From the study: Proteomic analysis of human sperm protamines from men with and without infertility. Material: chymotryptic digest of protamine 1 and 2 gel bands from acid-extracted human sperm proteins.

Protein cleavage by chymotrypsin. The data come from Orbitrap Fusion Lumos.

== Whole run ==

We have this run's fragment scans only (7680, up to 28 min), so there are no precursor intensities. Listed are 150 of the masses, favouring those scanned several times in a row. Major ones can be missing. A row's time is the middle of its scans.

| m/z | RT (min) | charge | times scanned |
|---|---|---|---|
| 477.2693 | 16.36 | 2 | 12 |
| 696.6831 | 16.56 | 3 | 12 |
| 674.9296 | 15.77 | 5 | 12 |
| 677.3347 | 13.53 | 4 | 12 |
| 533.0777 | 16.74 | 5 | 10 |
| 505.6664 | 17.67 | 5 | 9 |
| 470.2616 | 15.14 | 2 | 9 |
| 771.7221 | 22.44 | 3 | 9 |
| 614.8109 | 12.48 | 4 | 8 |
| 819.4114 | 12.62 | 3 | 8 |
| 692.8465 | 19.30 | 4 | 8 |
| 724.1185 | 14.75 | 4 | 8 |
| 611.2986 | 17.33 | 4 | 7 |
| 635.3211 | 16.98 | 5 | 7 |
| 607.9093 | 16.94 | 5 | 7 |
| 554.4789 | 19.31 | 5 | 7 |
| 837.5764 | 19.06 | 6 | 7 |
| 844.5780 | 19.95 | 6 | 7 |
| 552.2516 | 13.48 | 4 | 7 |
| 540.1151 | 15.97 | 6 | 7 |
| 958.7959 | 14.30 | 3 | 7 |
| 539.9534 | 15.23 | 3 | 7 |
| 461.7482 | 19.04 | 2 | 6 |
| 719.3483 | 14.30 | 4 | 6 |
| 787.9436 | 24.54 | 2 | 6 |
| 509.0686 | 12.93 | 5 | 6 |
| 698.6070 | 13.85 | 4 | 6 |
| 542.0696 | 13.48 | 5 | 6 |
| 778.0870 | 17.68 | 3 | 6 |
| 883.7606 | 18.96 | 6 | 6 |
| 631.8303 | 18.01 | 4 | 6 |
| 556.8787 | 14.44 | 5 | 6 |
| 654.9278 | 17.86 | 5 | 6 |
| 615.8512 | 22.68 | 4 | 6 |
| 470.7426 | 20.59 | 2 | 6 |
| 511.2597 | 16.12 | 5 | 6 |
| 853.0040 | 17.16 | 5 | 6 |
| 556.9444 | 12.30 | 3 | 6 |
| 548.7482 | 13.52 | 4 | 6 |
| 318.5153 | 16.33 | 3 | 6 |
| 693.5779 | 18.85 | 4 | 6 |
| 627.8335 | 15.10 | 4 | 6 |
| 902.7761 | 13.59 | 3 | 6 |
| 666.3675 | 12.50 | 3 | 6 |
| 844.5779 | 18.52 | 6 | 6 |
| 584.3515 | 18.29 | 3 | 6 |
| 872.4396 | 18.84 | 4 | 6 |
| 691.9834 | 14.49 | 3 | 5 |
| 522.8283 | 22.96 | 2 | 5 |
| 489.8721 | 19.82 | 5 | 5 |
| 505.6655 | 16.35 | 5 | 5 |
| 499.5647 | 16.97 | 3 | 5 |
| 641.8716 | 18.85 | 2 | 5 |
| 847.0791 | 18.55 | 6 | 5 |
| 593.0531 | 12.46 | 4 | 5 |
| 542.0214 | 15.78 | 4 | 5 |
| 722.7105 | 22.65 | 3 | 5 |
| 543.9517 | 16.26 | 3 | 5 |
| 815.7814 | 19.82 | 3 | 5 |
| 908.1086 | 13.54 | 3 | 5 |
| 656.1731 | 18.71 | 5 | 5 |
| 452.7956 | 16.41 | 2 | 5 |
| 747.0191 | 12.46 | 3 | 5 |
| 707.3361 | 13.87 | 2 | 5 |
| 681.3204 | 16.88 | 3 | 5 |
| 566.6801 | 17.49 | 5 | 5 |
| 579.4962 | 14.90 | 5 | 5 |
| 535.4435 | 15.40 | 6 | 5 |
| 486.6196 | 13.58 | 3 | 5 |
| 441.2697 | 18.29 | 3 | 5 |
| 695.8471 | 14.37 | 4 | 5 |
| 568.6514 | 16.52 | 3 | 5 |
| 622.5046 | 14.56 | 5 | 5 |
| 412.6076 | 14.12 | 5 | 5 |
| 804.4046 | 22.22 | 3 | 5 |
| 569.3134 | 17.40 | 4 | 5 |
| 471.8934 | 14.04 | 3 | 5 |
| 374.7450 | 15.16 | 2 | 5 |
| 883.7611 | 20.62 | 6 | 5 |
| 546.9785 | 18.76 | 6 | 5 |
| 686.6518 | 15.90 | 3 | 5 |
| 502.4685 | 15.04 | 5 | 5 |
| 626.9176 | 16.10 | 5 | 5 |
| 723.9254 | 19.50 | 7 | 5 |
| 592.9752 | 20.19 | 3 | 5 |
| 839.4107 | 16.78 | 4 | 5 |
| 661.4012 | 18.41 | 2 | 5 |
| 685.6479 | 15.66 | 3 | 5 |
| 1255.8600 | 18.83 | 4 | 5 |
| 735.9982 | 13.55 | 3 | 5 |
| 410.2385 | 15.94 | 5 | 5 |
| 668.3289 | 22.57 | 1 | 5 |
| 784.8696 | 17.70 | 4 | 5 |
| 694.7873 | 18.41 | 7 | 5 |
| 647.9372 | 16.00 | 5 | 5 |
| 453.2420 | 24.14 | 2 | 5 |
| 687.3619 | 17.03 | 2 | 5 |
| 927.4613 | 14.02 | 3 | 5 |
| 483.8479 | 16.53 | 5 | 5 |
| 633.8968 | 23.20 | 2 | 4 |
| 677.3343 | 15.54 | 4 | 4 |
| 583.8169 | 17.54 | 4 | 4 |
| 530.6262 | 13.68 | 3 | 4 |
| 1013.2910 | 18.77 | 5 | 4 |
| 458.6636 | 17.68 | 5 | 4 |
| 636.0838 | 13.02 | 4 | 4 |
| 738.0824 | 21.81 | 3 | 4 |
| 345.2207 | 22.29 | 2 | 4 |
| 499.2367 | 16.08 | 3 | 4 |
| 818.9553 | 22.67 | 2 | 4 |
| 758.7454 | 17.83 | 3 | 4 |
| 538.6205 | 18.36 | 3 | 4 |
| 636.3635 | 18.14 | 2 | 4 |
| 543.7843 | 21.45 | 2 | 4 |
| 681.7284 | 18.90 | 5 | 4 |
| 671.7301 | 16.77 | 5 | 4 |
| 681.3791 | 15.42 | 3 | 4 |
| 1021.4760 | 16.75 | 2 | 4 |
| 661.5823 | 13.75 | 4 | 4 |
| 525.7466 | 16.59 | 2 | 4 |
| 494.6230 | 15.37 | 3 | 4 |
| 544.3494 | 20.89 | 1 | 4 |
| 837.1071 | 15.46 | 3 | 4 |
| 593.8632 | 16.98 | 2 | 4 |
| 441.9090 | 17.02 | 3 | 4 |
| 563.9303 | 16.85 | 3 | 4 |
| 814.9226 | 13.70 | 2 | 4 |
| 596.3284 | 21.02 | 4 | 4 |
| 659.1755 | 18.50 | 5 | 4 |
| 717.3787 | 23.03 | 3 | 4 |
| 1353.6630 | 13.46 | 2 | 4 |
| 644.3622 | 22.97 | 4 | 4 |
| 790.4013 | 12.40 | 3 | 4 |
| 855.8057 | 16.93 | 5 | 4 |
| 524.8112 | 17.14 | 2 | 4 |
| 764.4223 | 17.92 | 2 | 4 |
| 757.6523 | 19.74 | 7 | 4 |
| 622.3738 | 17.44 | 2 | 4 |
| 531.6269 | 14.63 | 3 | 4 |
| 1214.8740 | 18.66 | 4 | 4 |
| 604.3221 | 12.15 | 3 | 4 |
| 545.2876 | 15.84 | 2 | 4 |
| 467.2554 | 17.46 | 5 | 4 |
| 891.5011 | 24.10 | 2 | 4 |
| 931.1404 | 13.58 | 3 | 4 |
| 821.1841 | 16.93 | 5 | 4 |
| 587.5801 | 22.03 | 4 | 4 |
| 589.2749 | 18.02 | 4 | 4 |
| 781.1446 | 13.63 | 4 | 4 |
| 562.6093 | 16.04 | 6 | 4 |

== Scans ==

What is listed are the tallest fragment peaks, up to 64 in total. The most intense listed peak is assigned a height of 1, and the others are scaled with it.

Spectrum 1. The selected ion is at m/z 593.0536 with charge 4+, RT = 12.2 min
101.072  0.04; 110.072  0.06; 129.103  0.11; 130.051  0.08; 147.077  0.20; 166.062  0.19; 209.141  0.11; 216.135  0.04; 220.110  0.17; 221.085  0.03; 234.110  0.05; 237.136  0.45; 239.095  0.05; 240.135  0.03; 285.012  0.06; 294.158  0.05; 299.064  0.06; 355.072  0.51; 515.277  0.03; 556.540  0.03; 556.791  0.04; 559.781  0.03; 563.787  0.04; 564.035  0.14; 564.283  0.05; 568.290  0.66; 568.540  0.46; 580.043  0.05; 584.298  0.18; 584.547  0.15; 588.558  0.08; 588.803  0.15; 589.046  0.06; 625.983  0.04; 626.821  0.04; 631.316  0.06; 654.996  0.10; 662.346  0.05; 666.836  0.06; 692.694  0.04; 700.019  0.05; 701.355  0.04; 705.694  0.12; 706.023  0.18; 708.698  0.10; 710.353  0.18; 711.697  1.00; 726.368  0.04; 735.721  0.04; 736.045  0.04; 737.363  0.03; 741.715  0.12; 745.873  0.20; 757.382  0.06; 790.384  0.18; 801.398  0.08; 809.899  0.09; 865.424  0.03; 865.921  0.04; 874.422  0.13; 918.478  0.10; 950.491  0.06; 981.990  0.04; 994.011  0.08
Peptide candidates:
* VHGLSKEQASASGAQKGRTQGGSQ | 0.99
Source protein: Semenogelin-2 (SEMG2, Q02383)
Peak assignments: 147.077 y(1)+, 234.110 y(2)+, 790.384 y(8)+, 918.478 y(9)+, 631.316 y(13)++, 666.836 y(14)++, 710.353 y(15)++, 745.873 y(16)++, 809.899 y(17)++, 874.422 y(18)++, 625.983 y(19)+++, 981.990 y(20)++, 654.996 y(20)+++, 692.694 y(21)+++, 711.697 y(22)+++, 757.382 y(23)+++, 568.290 y(23)++++, 237.136 b(2)+, 294.158 b(3)+, 626.821 b(13)++, 662.346 b(14)++, 726.368 b(15)++, 741.715 b(23)+++, 130.051 y(1)-NH3+, 701.355 y(15)-H2O++, 737.363 y(16)-NH3++, 801.398 y(17)-NH3++, 865.424 y(18)-H2O++, 209.141 a(2)+, 588.558 precursor-H2O++++, 588.803 precursor-NH3++++, 216.135 internal SK, 101.072 imm Q, 110.072 imm H, 568.540 y(23)++++ isotope, 589.046 precursor-NH3++++ isotope, 865.921 y(18)-H2O++ isotope

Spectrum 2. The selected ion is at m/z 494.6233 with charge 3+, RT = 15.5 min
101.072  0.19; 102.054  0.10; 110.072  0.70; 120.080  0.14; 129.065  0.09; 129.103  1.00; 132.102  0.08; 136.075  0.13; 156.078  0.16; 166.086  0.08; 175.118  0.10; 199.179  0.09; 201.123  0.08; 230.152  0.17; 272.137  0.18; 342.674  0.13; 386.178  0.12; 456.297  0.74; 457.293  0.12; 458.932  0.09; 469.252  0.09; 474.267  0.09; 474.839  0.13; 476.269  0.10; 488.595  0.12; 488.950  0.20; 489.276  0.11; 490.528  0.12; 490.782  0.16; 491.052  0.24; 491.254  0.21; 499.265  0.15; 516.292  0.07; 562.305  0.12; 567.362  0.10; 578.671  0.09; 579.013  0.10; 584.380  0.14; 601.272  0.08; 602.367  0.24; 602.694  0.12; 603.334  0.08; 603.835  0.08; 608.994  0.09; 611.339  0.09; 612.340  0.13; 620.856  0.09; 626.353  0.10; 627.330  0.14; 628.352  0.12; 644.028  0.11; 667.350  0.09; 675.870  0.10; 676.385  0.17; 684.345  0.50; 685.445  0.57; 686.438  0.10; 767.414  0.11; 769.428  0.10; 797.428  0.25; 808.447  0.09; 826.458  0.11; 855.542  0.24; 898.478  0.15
Peptide candidates:
* RDNIQGITKPAIR | 0.99
Source protein: Histone H4 (H4C1, P62805)
Peak assignments: 175.118 y(1)+, 456.297 y(4)+, 584.380 y(5)+, 685.445 y(6)+, 855.542 y(8)+, 272.137 b(2)+, 386.178 b(3)+, 499.265 b(4)+, 627.330 b(5)+, 684.345 b(6)+, 342.674 b(6)++, 797.428 b(7)+, 898.478 b(8)+, 562.305 b(10)++, 567.362 y(5)-NH3+, 769.428 a(7)+, 488.950 precursor-NH3+++, 101.072 imm Q, 457.293 y(4)+ isotope, 686.438 y(6)+ isotope

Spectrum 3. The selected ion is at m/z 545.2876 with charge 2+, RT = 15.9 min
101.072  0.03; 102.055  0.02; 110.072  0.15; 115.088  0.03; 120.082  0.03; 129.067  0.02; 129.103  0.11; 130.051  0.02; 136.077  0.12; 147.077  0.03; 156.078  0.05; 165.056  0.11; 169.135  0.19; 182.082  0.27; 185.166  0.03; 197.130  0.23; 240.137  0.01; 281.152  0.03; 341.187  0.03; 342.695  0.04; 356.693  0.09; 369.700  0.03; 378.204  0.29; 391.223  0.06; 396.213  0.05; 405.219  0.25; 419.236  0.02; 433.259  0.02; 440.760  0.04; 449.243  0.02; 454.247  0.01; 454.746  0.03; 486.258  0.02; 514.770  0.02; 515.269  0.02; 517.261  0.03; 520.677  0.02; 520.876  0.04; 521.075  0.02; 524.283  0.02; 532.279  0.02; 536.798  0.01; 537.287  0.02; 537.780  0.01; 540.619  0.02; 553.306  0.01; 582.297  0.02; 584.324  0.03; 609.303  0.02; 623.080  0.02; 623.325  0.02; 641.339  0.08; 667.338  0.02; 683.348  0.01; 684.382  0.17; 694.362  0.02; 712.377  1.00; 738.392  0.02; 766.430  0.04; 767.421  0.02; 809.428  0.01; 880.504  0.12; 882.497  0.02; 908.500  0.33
Peptide candidates:
* AERVGAGAPVY | 0.99
Source protein: Histone H2AX (H2AX, P16104) (or a close relative)
Peak assignments: 182.082 y(1)+, 281.152 y(2)+, 378.204 y(3)+, 449.243 y(4)+, 584.324 b(6)+, 641.339 b(7)+, 712.377 b(8)+, 356.693 b(8)++, 809.428 b(9)+, 405.219 b(9)++, 908.500 b(10)+, 623.325 b(7)-H2O+, 694.362 b(8)-H2O+, 396.213 b(9)-H2O++, 684.382 a(8)+, 880.504 a(10)+, 101.072 internal GA-CO, 129.067 internal GA, 169.135 internal PV-CO, 197.130 internal PV, 102.055 imm E, 136.077 imm Y

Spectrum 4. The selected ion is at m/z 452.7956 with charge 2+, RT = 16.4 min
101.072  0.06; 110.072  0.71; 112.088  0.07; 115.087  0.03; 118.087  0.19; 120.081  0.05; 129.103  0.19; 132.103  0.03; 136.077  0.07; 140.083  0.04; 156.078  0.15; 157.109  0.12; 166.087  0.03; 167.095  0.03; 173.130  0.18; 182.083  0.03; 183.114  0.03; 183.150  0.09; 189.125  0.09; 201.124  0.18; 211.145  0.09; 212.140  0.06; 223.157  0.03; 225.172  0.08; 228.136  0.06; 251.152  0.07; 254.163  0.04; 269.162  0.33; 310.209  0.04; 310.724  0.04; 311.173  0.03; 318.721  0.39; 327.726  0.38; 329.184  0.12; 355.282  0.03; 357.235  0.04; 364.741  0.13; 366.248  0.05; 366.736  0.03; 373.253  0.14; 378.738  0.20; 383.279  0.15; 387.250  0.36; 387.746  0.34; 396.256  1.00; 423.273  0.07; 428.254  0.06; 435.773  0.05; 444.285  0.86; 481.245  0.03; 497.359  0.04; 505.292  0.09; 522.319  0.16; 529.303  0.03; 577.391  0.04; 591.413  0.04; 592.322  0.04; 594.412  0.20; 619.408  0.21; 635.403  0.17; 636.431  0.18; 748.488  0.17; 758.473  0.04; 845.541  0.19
Peptide candidates:
* RIIPRHL | 0.99
Source protein: Histone H2A type 1-A (H2AC1, Q96QV6) (or a close relative)
Peak assignments: 132.103 y(1)+, 269.162 y(2)+, 522.319 y(4)+, 635.403 y(5)+, 748.488 y(6)+, 383.279 b(3)+, 636.431 b(5)+, 318.721 b(5)++, 387.250 b(6)++, 251.152 y(2)-H2O+, 505.292 y(4)-NH3+, 366.248 b(3)-NH3+, 619.408 b(5)-NH3+, 310.209 b(5)-NH3++, 378.738 b(6)-NH3++, 355.282 a(3)+, 444.285 precursor-NH3++, 183.150 internal IP-CO, 211.145 internal IP, 254.163 internal PR, 110.072 imm H, 112.088 imm R-NH3, 387.746 b(6)++ isotope

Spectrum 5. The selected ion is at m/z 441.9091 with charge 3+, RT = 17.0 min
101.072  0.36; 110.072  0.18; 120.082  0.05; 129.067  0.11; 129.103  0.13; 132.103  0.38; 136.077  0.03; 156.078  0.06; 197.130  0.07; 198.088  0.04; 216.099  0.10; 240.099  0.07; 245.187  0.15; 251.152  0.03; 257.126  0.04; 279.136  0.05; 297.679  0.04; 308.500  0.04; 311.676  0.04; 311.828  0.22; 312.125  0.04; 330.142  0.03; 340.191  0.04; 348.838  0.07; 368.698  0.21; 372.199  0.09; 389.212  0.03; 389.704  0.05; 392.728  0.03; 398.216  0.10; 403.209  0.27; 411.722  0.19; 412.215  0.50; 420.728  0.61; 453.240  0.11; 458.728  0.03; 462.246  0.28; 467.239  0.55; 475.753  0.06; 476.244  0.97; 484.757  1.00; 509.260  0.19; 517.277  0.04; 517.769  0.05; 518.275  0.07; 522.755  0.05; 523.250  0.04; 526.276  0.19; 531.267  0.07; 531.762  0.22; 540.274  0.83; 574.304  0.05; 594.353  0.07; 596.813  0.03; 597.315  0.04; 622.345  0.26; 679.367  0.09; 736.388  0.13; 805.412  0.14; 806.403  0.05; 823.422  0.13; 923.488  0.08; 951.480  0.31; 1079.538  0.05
Peptide candidates:
* SQRHLGGSQQLL | 0.99
Source protein: Semenogelin-1 (SEMG1, P04279)
Peak assignments: 132.103 y(1)+, 245.187 y(2)+, 216.099 b(2)+, 372.199 b(3)+, 509.260 b(4)+, 622.345 b(5)+, 311.676 b(5)++, 679.367 b(6)+, 340.191 b(6)++, 736.388 b(7)+, 368.698 b(7)++, 823.422 b(8)+, 412.215 b(8)++, 951.480 b(9)+, 476.244 b(9)++, 1079.538 b(10)+, 540.274 b(10)++, 596.813 b(11)++, 198.088 b(2)-H2O+, 805.412 b(8)-H2O+, 806.403 b(8)-NH3+, 403.209 b(8)-H2O++, 467.239 b(9)-H2O++, 531.267 b(10)-H2O++, 531.762 b(10)-NH3++, 594.353 a(5)+, 923.488 a(9)+, 251.152 internal HL, 257.126 internal QQ, 330.142 internal GGSQ, 101.072 imm Q, 110.072 imm H, 597.315 b(11)++ isotope

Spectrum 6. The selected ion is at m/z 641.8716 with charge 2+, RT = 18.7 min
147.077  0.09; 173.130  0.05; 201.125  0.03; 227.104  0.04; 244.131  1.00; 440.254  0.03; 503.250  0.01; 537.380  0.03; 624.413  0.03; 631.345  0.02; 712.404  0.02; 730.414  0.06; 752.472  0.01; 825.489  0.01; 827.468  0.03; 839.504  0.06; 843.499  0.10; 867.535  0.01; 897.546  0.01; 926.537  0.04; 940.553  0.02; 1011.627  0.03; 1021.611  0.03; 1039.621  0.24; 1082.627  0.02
Peptide candidates:
* SLSQSKVLPVPQ | 0.99
Source protein: Beta-casein (CSN2, P02666, Bos taurus), a common contaminant
Peak assignments: 147.077 y(1)+, 244.131 y(2)+, 440.254 y(4)+, 867.535 y(8)+, 1082.627 y(10)+, 201.125 b(2)+, 503.250 b(5)+, 631.345 b(6)+, 730.414 b(7)+, 843.499 b(8)+, 940.553 b(9)+, 1039.621 b(10)+, 227.104 y(2)-NH3+, 712.404 b(7)-H2O+, 825.489 b(8)-H2O+, 1021.611 b(10)-H2O+, 173.130 a(2)+, 1011.627 a(10)+

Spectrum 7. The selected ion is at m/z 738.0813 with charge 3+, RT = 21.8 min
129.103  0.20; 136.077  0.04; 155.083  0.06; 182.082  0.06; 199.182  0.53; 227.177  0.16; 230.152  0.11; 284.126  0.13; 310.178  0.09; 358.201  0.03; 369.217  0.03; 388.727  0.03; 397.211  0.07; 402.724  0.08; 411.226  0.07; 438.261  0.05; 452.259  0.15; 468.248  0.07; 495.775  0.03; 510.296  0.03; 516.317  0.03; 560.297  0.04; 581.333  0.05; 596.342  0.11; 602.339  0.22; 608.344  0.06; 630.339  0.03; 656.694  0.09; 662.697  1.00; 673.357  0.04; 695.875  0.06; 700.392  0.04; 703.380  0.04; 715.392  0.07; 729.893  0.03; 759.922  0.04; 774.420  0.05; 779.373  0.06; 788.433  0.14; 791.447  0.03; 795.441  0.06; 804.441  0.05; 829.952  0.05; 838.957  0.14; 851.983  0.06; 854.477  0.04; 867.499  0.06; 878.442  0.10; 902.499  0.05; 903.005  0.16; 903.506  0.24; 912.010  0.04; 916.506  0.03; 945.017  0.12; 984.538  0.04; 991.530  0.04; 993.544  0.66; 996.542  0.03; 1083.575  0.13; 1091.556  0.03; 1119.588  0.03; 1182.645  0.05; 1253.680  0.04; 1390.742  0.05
Peptide candidates:
* LLPGELAKHAVSEGTKAVTKY | 0.99
Source protein: Histone H2B type 1-A (H2BC1, Q96A08) (or a close relative)
Peak assignments: 182.082 y(1)+, 310.178 y(2)+, 411.226 y(3)+, 581.333 y(5)+, 867.499 y(8)+, 996.542 y(9)+, 1083.575 y(10)+, 1182.645 y(11)+, 1253.680 y(12)+, 1390.742 y(13)+, 695.875 y(13)++, 759.922 y(14)++, 795.441 y(15)++, 916.506 y(17)++, 945.017 y(18)++, 630.339 y(18)+++, 993.544 y(19)++, 662.697 y(19)+++, 700.392 y(20)+++, 227.177 b(2)+, 510.296 b(5)+, 851.983 b(17)++, 984.538 y(19)-H2O++, 199.182 a(2)+, 284.126 internal PGE, 397.211 internal LPGE, 468.248 internal PGELA, 596.342 internal PGELAK, 136.077 imm Y

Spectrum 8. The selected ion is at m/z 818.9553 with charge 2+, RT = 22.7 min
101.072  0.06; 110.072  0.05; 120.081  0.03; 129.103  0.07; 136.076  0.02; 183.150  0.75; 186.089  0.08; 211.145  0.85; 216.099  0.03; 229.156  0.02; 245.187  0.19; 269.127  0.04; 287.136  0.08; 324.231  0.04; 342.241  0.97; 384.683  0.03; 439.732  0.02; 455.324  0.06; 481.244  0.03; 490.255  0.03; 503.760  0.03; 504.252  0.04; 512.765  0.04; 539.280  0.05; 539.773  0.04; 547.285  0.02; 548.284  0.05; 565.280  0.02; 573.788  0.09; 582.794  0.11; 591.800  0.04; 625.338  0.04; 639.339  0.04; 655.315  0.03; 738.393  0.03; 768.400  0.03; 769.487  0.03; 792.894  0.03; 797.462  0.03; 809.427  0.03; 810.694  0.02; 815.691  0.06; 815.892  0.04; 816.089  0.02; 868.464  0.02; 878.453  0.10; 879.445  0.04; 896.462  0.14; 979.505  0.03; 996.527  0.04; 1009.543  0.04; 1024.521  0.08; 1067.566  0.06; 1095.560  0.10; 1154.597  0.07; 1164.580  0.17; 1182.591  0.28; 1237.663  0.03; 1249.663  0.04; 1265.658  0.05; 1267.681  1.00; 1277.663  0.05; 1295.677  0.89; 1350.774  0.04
Peptide candidates:
* ANTPDRLQQASLPLL | 0.99
Source protein: Chymotrypsinogen A (P00766, Bos taurus), a common contaminant
Peak assignments: 245.187 y(2)+, 342.241 y(3)+, 455.324 y(4)+, 1350.774 y(12)+, 186.089 b(2)+, 287.136 b(3)+, 655.315 b(6)+, 768.400 b(7)+, 896.462 b(8)+, 1024.521 b(9)+, 512.765 b(9)++, 1095.560 b(10)+, 548.284 b(10)++, 1182.591 b(11)+, 591.800 b(11)++, 1295.677 b(12)+, 324.231 y(3)-H2O+, 269.127 b(3)-H2O+, 878.453 b(8)-H2O+, 439.732 b(8)-H2O++, 503.760 b(9)-H2O++, 504.252 b(9)-NH3++, 539.280 b(10)-H2O++, 539.773 b(10)-NH3++, 1164.580 b(11)-H2O+, 582.794 b(11)-H2O++, 1277.663 b(12)-H2O+, 639.339 b(12)-H2O++, 868.464 a(8)+, 996.527 a(9)+, 1067.566 a(10)+, 1154.597 a(11)+, 1267.681 a(12)+, 183.150 internal LP-CO, 211.145 internal LP, 216.099 internal NT, 738.393 internal PDRLQQ, 101.072 imm Q, 879.445 b(8)-H2O+ isotope

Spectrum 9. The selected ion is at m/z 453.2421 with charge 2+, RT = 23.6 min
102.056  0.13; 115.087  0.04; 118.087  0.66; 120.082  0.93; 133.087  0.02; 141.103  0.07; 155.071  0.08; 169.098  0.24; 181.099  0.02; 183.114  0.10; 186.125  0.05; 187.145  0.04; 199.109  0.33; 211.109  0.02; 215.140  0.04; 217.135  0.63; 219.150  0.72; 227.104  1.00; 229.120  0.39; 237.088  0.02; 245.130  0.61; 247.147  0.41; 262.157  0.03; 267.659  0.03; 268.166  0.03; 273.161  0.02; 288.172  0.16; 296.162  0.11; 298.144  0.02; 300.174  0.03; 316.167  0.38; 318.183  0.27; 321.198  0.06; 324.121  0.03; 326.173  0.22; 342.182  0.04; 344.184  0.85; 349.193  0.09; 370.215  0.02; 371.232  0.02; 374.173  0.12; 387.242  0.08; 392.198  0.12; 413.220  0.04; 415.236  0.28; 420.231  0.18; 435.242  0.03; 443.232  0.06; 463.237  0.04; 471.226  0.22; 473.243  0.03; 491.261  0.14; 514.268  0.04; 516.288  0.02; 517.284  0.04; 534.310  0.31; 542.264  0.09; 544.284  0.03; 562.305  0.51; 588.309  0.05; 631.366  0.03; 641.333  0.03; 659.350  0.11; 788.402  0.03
Peptide candidates:
* FVAPFPEV | 0.99
Source protein: Alpha-S1-casein (CSN1S1, P02662, Bos taurus), a common contaminant
Peak assignments: 118.087 y(1)+, 344.184 y(3)+, 588.309 y(5)+, 247.147 b(2)+, 318.183 b(3)+, 415.236 b(4)+, 562.305 b(5)+, 788.402 b(7)+, 229.120 y(2)-H2O+, 326.173 y(3)-H2O+, 473.243 y(4)-H2O+, 300.174 b(3)-H2O+, 219.150 a(2)+, 387.242 a(4)+, 534.310 a(5)+, 141.103 internal AP-CO, 169.098 internal AP, 199.109 internal PE-CO, 217.135 internal PF-CO, 227.104 internal PE, 245.130 internal PF, 268.166 internal VAP, 316.167 internal APF, 342.182 internal PFP, 374.173 internal FPE, 413.220 internal APFP, 471.226 internal PFPE, 102.056 imm E, 120.082 imm F

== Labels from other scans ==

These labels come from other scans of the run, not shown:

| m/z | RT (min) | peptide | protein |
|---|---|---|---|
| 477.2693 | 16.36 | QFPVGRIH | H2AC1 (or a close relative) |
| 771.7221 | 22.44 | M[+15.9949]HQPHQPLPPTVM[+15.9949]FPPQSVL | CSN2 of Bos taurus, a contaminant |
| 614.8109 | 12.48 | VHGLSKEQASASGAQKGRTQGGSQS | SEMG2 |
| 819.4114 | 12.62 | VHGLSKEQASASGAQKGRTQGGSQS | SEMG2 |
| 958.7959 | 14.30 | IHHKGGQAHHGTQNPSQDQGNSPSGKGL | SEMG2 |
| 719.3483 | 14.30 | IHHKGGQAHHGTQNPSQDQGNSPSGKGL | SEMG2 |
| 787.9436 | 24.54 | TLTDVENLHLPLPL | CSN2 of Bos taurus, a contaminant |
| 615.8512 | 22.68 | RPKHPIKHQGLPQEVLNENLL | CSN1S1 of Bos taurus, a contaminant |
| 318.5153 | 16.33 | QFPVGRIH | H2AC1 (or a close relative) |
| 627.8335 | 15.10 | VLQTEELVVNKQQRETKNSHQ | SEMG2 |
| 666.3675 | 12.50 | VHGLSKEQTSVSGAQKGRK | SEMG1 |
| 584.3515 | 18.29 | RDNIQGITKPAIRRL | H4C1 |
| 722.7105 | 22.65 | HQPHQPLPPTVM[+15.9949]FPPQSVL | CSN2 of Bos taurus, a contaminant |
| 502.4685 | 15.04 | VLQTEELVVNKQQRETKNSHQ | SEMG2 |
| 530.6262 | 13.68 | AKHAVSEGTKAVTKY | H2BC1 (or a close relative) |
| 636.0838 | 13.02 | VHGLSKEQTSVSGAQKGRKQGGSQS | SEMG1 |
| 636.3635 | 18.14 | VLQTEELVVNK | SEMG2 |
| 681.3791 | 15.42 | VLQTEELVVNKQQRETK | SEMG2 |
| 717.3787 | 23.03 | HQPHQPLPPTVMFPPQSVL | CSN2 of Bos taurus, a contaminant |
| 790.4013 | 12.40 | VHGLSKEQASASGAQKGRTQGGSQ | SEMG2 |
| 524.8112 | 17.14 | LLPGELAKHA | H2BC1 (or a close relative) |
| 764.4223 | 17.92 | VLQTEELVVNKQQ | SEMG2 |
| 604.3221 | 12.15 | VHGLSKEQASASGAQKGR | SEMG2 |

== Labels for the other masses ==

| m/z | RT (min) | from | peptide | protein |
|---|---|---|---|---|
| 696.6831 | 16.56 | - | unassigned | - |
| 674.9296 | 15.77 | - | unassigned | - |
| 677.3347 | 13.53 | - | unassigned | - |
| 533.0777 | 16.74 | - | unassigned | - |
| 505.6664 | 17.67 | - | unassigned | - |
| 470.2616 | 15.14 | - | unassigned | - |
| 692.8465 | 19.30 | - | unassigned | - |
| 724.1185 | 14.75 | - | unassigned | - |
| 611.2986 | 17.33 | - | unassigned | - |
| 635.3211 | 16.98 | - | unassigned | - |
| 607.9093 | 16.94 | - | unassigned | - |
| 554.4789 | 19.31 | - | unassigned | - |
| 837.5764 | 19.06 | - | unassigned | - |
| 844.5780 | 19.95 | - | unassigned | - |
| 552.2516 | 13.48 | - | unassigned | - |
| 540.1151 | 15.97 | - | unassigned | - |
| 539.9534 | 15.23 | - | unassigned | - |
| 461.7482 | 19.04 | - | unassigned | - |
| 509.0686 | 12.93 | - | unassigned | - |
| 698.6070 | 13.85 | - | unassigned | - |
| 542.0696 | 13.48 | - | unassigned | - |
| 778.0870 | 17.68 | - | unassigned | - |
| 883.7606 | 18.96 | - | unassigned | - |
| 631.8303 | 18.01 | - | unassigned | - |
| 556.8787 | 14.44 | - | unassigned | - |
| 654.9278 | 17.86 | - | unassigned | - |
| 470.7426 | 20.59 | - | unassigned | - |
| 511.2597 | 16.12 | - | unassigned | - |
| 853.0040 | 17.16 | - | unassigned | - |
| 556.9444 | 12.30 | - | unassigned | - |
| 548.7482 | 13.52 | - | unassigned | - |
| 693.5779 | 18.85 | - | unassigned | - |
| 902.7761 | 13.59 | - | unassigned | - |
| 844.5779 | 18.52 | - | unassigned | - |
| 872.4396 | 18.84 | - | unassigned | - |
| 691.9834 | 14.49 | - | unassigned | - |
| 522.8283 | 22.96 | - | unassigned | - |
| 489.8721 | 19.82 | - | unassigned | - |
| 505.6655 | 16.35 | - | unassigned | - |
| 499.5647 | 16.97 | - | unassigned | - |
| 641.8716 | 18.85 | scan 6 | SLSQSKVLPVPQ | CSN2 of Bos taurus, a contaminant |
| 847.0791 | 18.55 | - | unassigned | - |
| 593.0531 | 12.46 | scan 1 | VHGLSKEQASASGAQKGRTQGGSQ | SEMG2 |
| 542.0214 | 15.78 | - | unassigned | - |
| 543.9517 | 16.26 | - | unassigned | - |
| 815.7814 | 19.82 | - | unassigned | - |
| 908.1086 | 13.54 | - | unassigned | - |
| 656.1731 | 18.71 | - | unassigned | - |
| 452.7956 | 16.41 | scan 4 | RIIPRHL | H2AC1 (or a close relative) |
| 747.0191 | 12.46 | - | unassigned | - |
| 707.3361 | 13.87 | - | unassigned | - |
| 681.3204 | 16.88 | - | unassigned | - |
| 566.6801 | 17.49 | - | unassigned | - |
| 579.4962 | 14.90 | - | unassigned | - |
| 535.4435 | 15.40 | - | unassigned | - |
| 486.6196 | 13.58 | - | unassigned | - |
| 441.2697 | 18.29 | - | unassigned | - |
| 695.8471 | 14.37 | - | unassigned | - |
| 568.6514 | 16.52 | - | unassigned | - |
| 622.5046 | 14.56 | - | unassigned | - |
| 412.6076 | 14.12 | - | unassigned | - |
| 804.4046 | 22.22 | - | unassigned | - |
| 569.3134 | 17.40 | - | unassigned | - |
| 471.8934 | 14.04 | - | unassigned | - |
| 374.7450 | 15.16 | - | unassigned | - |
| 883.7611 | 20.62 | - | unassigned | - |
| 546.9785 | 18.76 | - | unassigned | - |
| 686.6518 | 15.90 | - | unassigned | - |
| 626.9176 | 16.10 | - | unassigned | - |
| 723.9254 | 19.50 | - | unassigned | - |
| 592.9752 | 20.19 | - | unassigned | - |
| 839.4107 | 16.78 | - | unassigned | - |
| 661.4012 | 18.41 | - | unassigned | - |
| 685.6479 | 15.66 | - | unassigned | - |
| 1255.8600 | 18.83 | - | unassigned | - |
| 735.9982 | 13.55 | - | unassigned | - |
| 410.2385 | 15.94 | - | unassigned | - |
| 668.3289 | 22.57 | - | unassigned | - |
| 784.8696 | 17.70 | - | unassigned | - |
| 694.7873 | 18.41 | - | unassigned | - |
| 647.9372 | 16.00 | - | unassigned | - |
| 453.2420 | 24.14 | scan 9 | FVAPFPEV | CSN1S1 of Bos taurus, a contaminant |
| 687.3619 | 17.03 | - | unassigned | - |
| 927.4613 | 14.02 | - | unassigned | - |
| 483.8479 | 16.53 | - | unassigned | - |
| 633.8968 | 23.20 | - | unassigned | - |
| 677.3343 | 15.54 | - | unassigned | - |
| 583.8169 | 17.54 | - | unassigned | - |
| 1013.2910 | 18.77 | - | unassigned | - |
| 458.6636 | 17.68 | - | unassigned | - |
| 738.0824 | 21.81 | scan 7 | LLPGELAKHAVSEGTKAVTKY | H2BC1 (or a close relative) |
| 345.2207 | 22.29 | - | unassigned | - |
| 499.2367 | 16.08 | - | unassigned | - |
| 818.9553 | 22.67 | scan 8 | ANTPDRLQQASLPLL | Chymotrypsinogen A (P00766) of Bos taurus, a contaminant |
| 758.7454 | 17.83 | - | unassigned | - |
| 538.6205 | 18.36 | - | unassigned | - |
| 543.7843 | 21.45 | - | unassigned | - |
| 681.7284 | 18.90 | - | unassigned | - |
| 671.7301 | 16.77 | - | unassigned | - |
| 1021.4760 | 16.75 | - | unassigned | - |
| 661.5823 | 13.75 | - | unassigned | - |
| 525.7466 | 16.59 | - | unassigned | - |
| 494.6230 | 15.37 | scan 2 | RDNIQGITKPAIR | H4C1 |
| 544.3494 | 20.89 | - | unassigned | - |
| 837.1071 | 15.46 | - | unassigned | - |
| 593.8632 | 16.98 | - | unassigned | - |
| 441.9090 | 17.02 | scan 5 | SQRHLGGSQQLL | SEMG1 |
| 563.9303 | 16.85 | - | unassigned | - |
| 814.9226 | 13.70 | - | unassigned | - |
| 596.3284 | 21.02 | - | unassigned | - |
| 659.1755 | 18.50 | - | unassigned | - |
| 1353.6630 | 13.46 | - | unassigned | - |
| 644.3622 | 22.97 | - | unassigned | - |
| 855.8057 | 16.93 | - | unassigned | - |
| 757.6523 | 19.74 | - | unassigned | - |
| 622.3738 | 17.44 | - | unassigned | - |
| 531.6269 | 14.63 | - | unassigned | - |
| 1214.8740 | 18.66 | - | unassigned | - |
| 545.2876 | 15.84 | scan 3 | AERVGAGAPVY | H2AX (or a close relative) |
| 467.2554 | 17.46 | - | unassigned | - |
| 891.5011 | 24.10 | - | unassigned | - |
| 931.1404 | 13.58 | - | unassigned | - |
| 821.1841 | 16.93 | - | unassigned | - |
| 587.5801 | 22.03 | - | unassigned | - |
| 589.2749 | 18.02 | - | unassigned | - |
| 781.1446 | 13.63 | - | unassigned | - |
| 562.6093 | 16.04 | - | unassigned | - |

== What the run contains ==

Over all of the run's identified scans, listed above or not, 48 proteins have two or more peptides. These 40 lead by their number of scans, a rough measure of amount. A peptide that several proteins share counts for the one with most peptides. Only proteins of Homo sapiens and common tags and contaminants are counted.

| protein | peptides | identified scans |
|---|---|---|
| Semenogelin-2 (SEMG2, Q02383) | 64 | 227 |
| Semenogelin-1 (SEMG1, P04279) | 71 | 205 |
| Chymotrypsinogen A (P00766, Bos taurus), a common contaminant | 46 | 73 |
| Histone H2B type 1-A (H2BC1, Q96A08) | 32 | 71 |
| Alpha-S2-casein (CSN1S2, P02663, Bos taurus), a common contaminant | 31 | 66 |
| Beta-casein (CSN2, P02666, Bos taurus), a common contaminant | 28 | 65 |
| Beta-lactoglobulin (LGB, P02754, Bos taurus), a common contaminant | 34 | 46 |
| Protamine-2 (PRM2, P04554) | 15 | 37 |
| Alpha-S1-casein (CSN1S1, P02662, Bos taurus), a common contaminant | 21 | 34 |
| Histone H2A type 1-A (H2AC1, Q96QV6) | 17 | 32 |
| Kappa-casein (CSN3, P02668, Bos taurus), a common contaminant | 18 | 27 |
| Histone H4 (H4C1, P62805) | 13 | 23 |
| Keratin, type II cytoskeletal 1 (KRT1, P04264), a common contaminant | 10 | 14 |
| Heat shock protein beta-1 (HSPB1, P04792) | 4 | 13 |
| Alpha-lactalbumin (LALBA, P00711, Bos taurus), a common contaminant | 9 | 12 |
| Histone H1.2 (H1-2, P16403) (or a close relative) | 6 | 12 |
| ATPase inhibitor, mitochondrial (ATP5IF1, Q9UII2) | 4 | 7 |
| Histone H3.3 (H3-3A, P84243) (or a close relative) | 5 | 6 |
| Histone H2AX (H2AX, P16104) (or a close relative) | 4 | 6 |
| A-kinase anchor protein 4 (AKAP4, Q5JQC9) | 3 | 6 |
| Prolactin-inducible protein (PIP, P12273) | 5 | 5 |
| Keratin, type I cytoskeletal 9 (KRT9, P35527), a common contaminant | 4 | 5 |
| Histone H2B type 1-D (H2BC5, P58876) (or a close relative) | 2 | 5 |
| Histone H2B type 1-L (H2BC13, Q99880) (or a close relative) | 2 | 5 |
| Protein S100-A9 (S100A9, P06702) | 2 | 5 |
| Keratin, type I cytoskeletal 10 (KRT10, P13645), a common contaminant | 4 | 4 |
| Gastricsin (PGC, P20142) | 3 | 4 |
| Adenosine 5'-monophosphoramidase HINT1 (HINT1, P49773) | 2 | 4 |
| Phospholipase A2, membrane associated (PLA2G2A, P14555) | 3 | 3 |
| Lysozyme C (LYZ, P61626) | 3 | 3 |
| Calcium-binding tyrosine phosphorylation-regulated protein (CABYR, O75952) | 3 | 3 |
| Large ribosomal subunit protein eL31 (RPL31, P62899) | 3 | 3 |
| Elongation factor 1-alpha 1 (EEF1A1, P68104) (or a close relative) | 2 | 3 |
| Large ribosomal subunit protein uL5 (RPL11, P62913) | 2 | 3 |
| Large ribosomal subunit protein eL27 (RPL27, P61353) | 2 | 3 |
| Keratin, type II cytoskeletal 2 epidermal (KRT2, P35908), a common contaminant | 2 | 3 |
| Filaggrin (FLG, P20930), a common contaminant | 2 | 3 |
| Receptor expression-enhancing protein 5 (REEP5, Q00765) | 2 | 2 |
| Small ribosomal subunit protein uS15 (RPS13, P62277) | 2 | 2 |
| Cofilin-1 (CFL1, P23528) | 2 | 2 |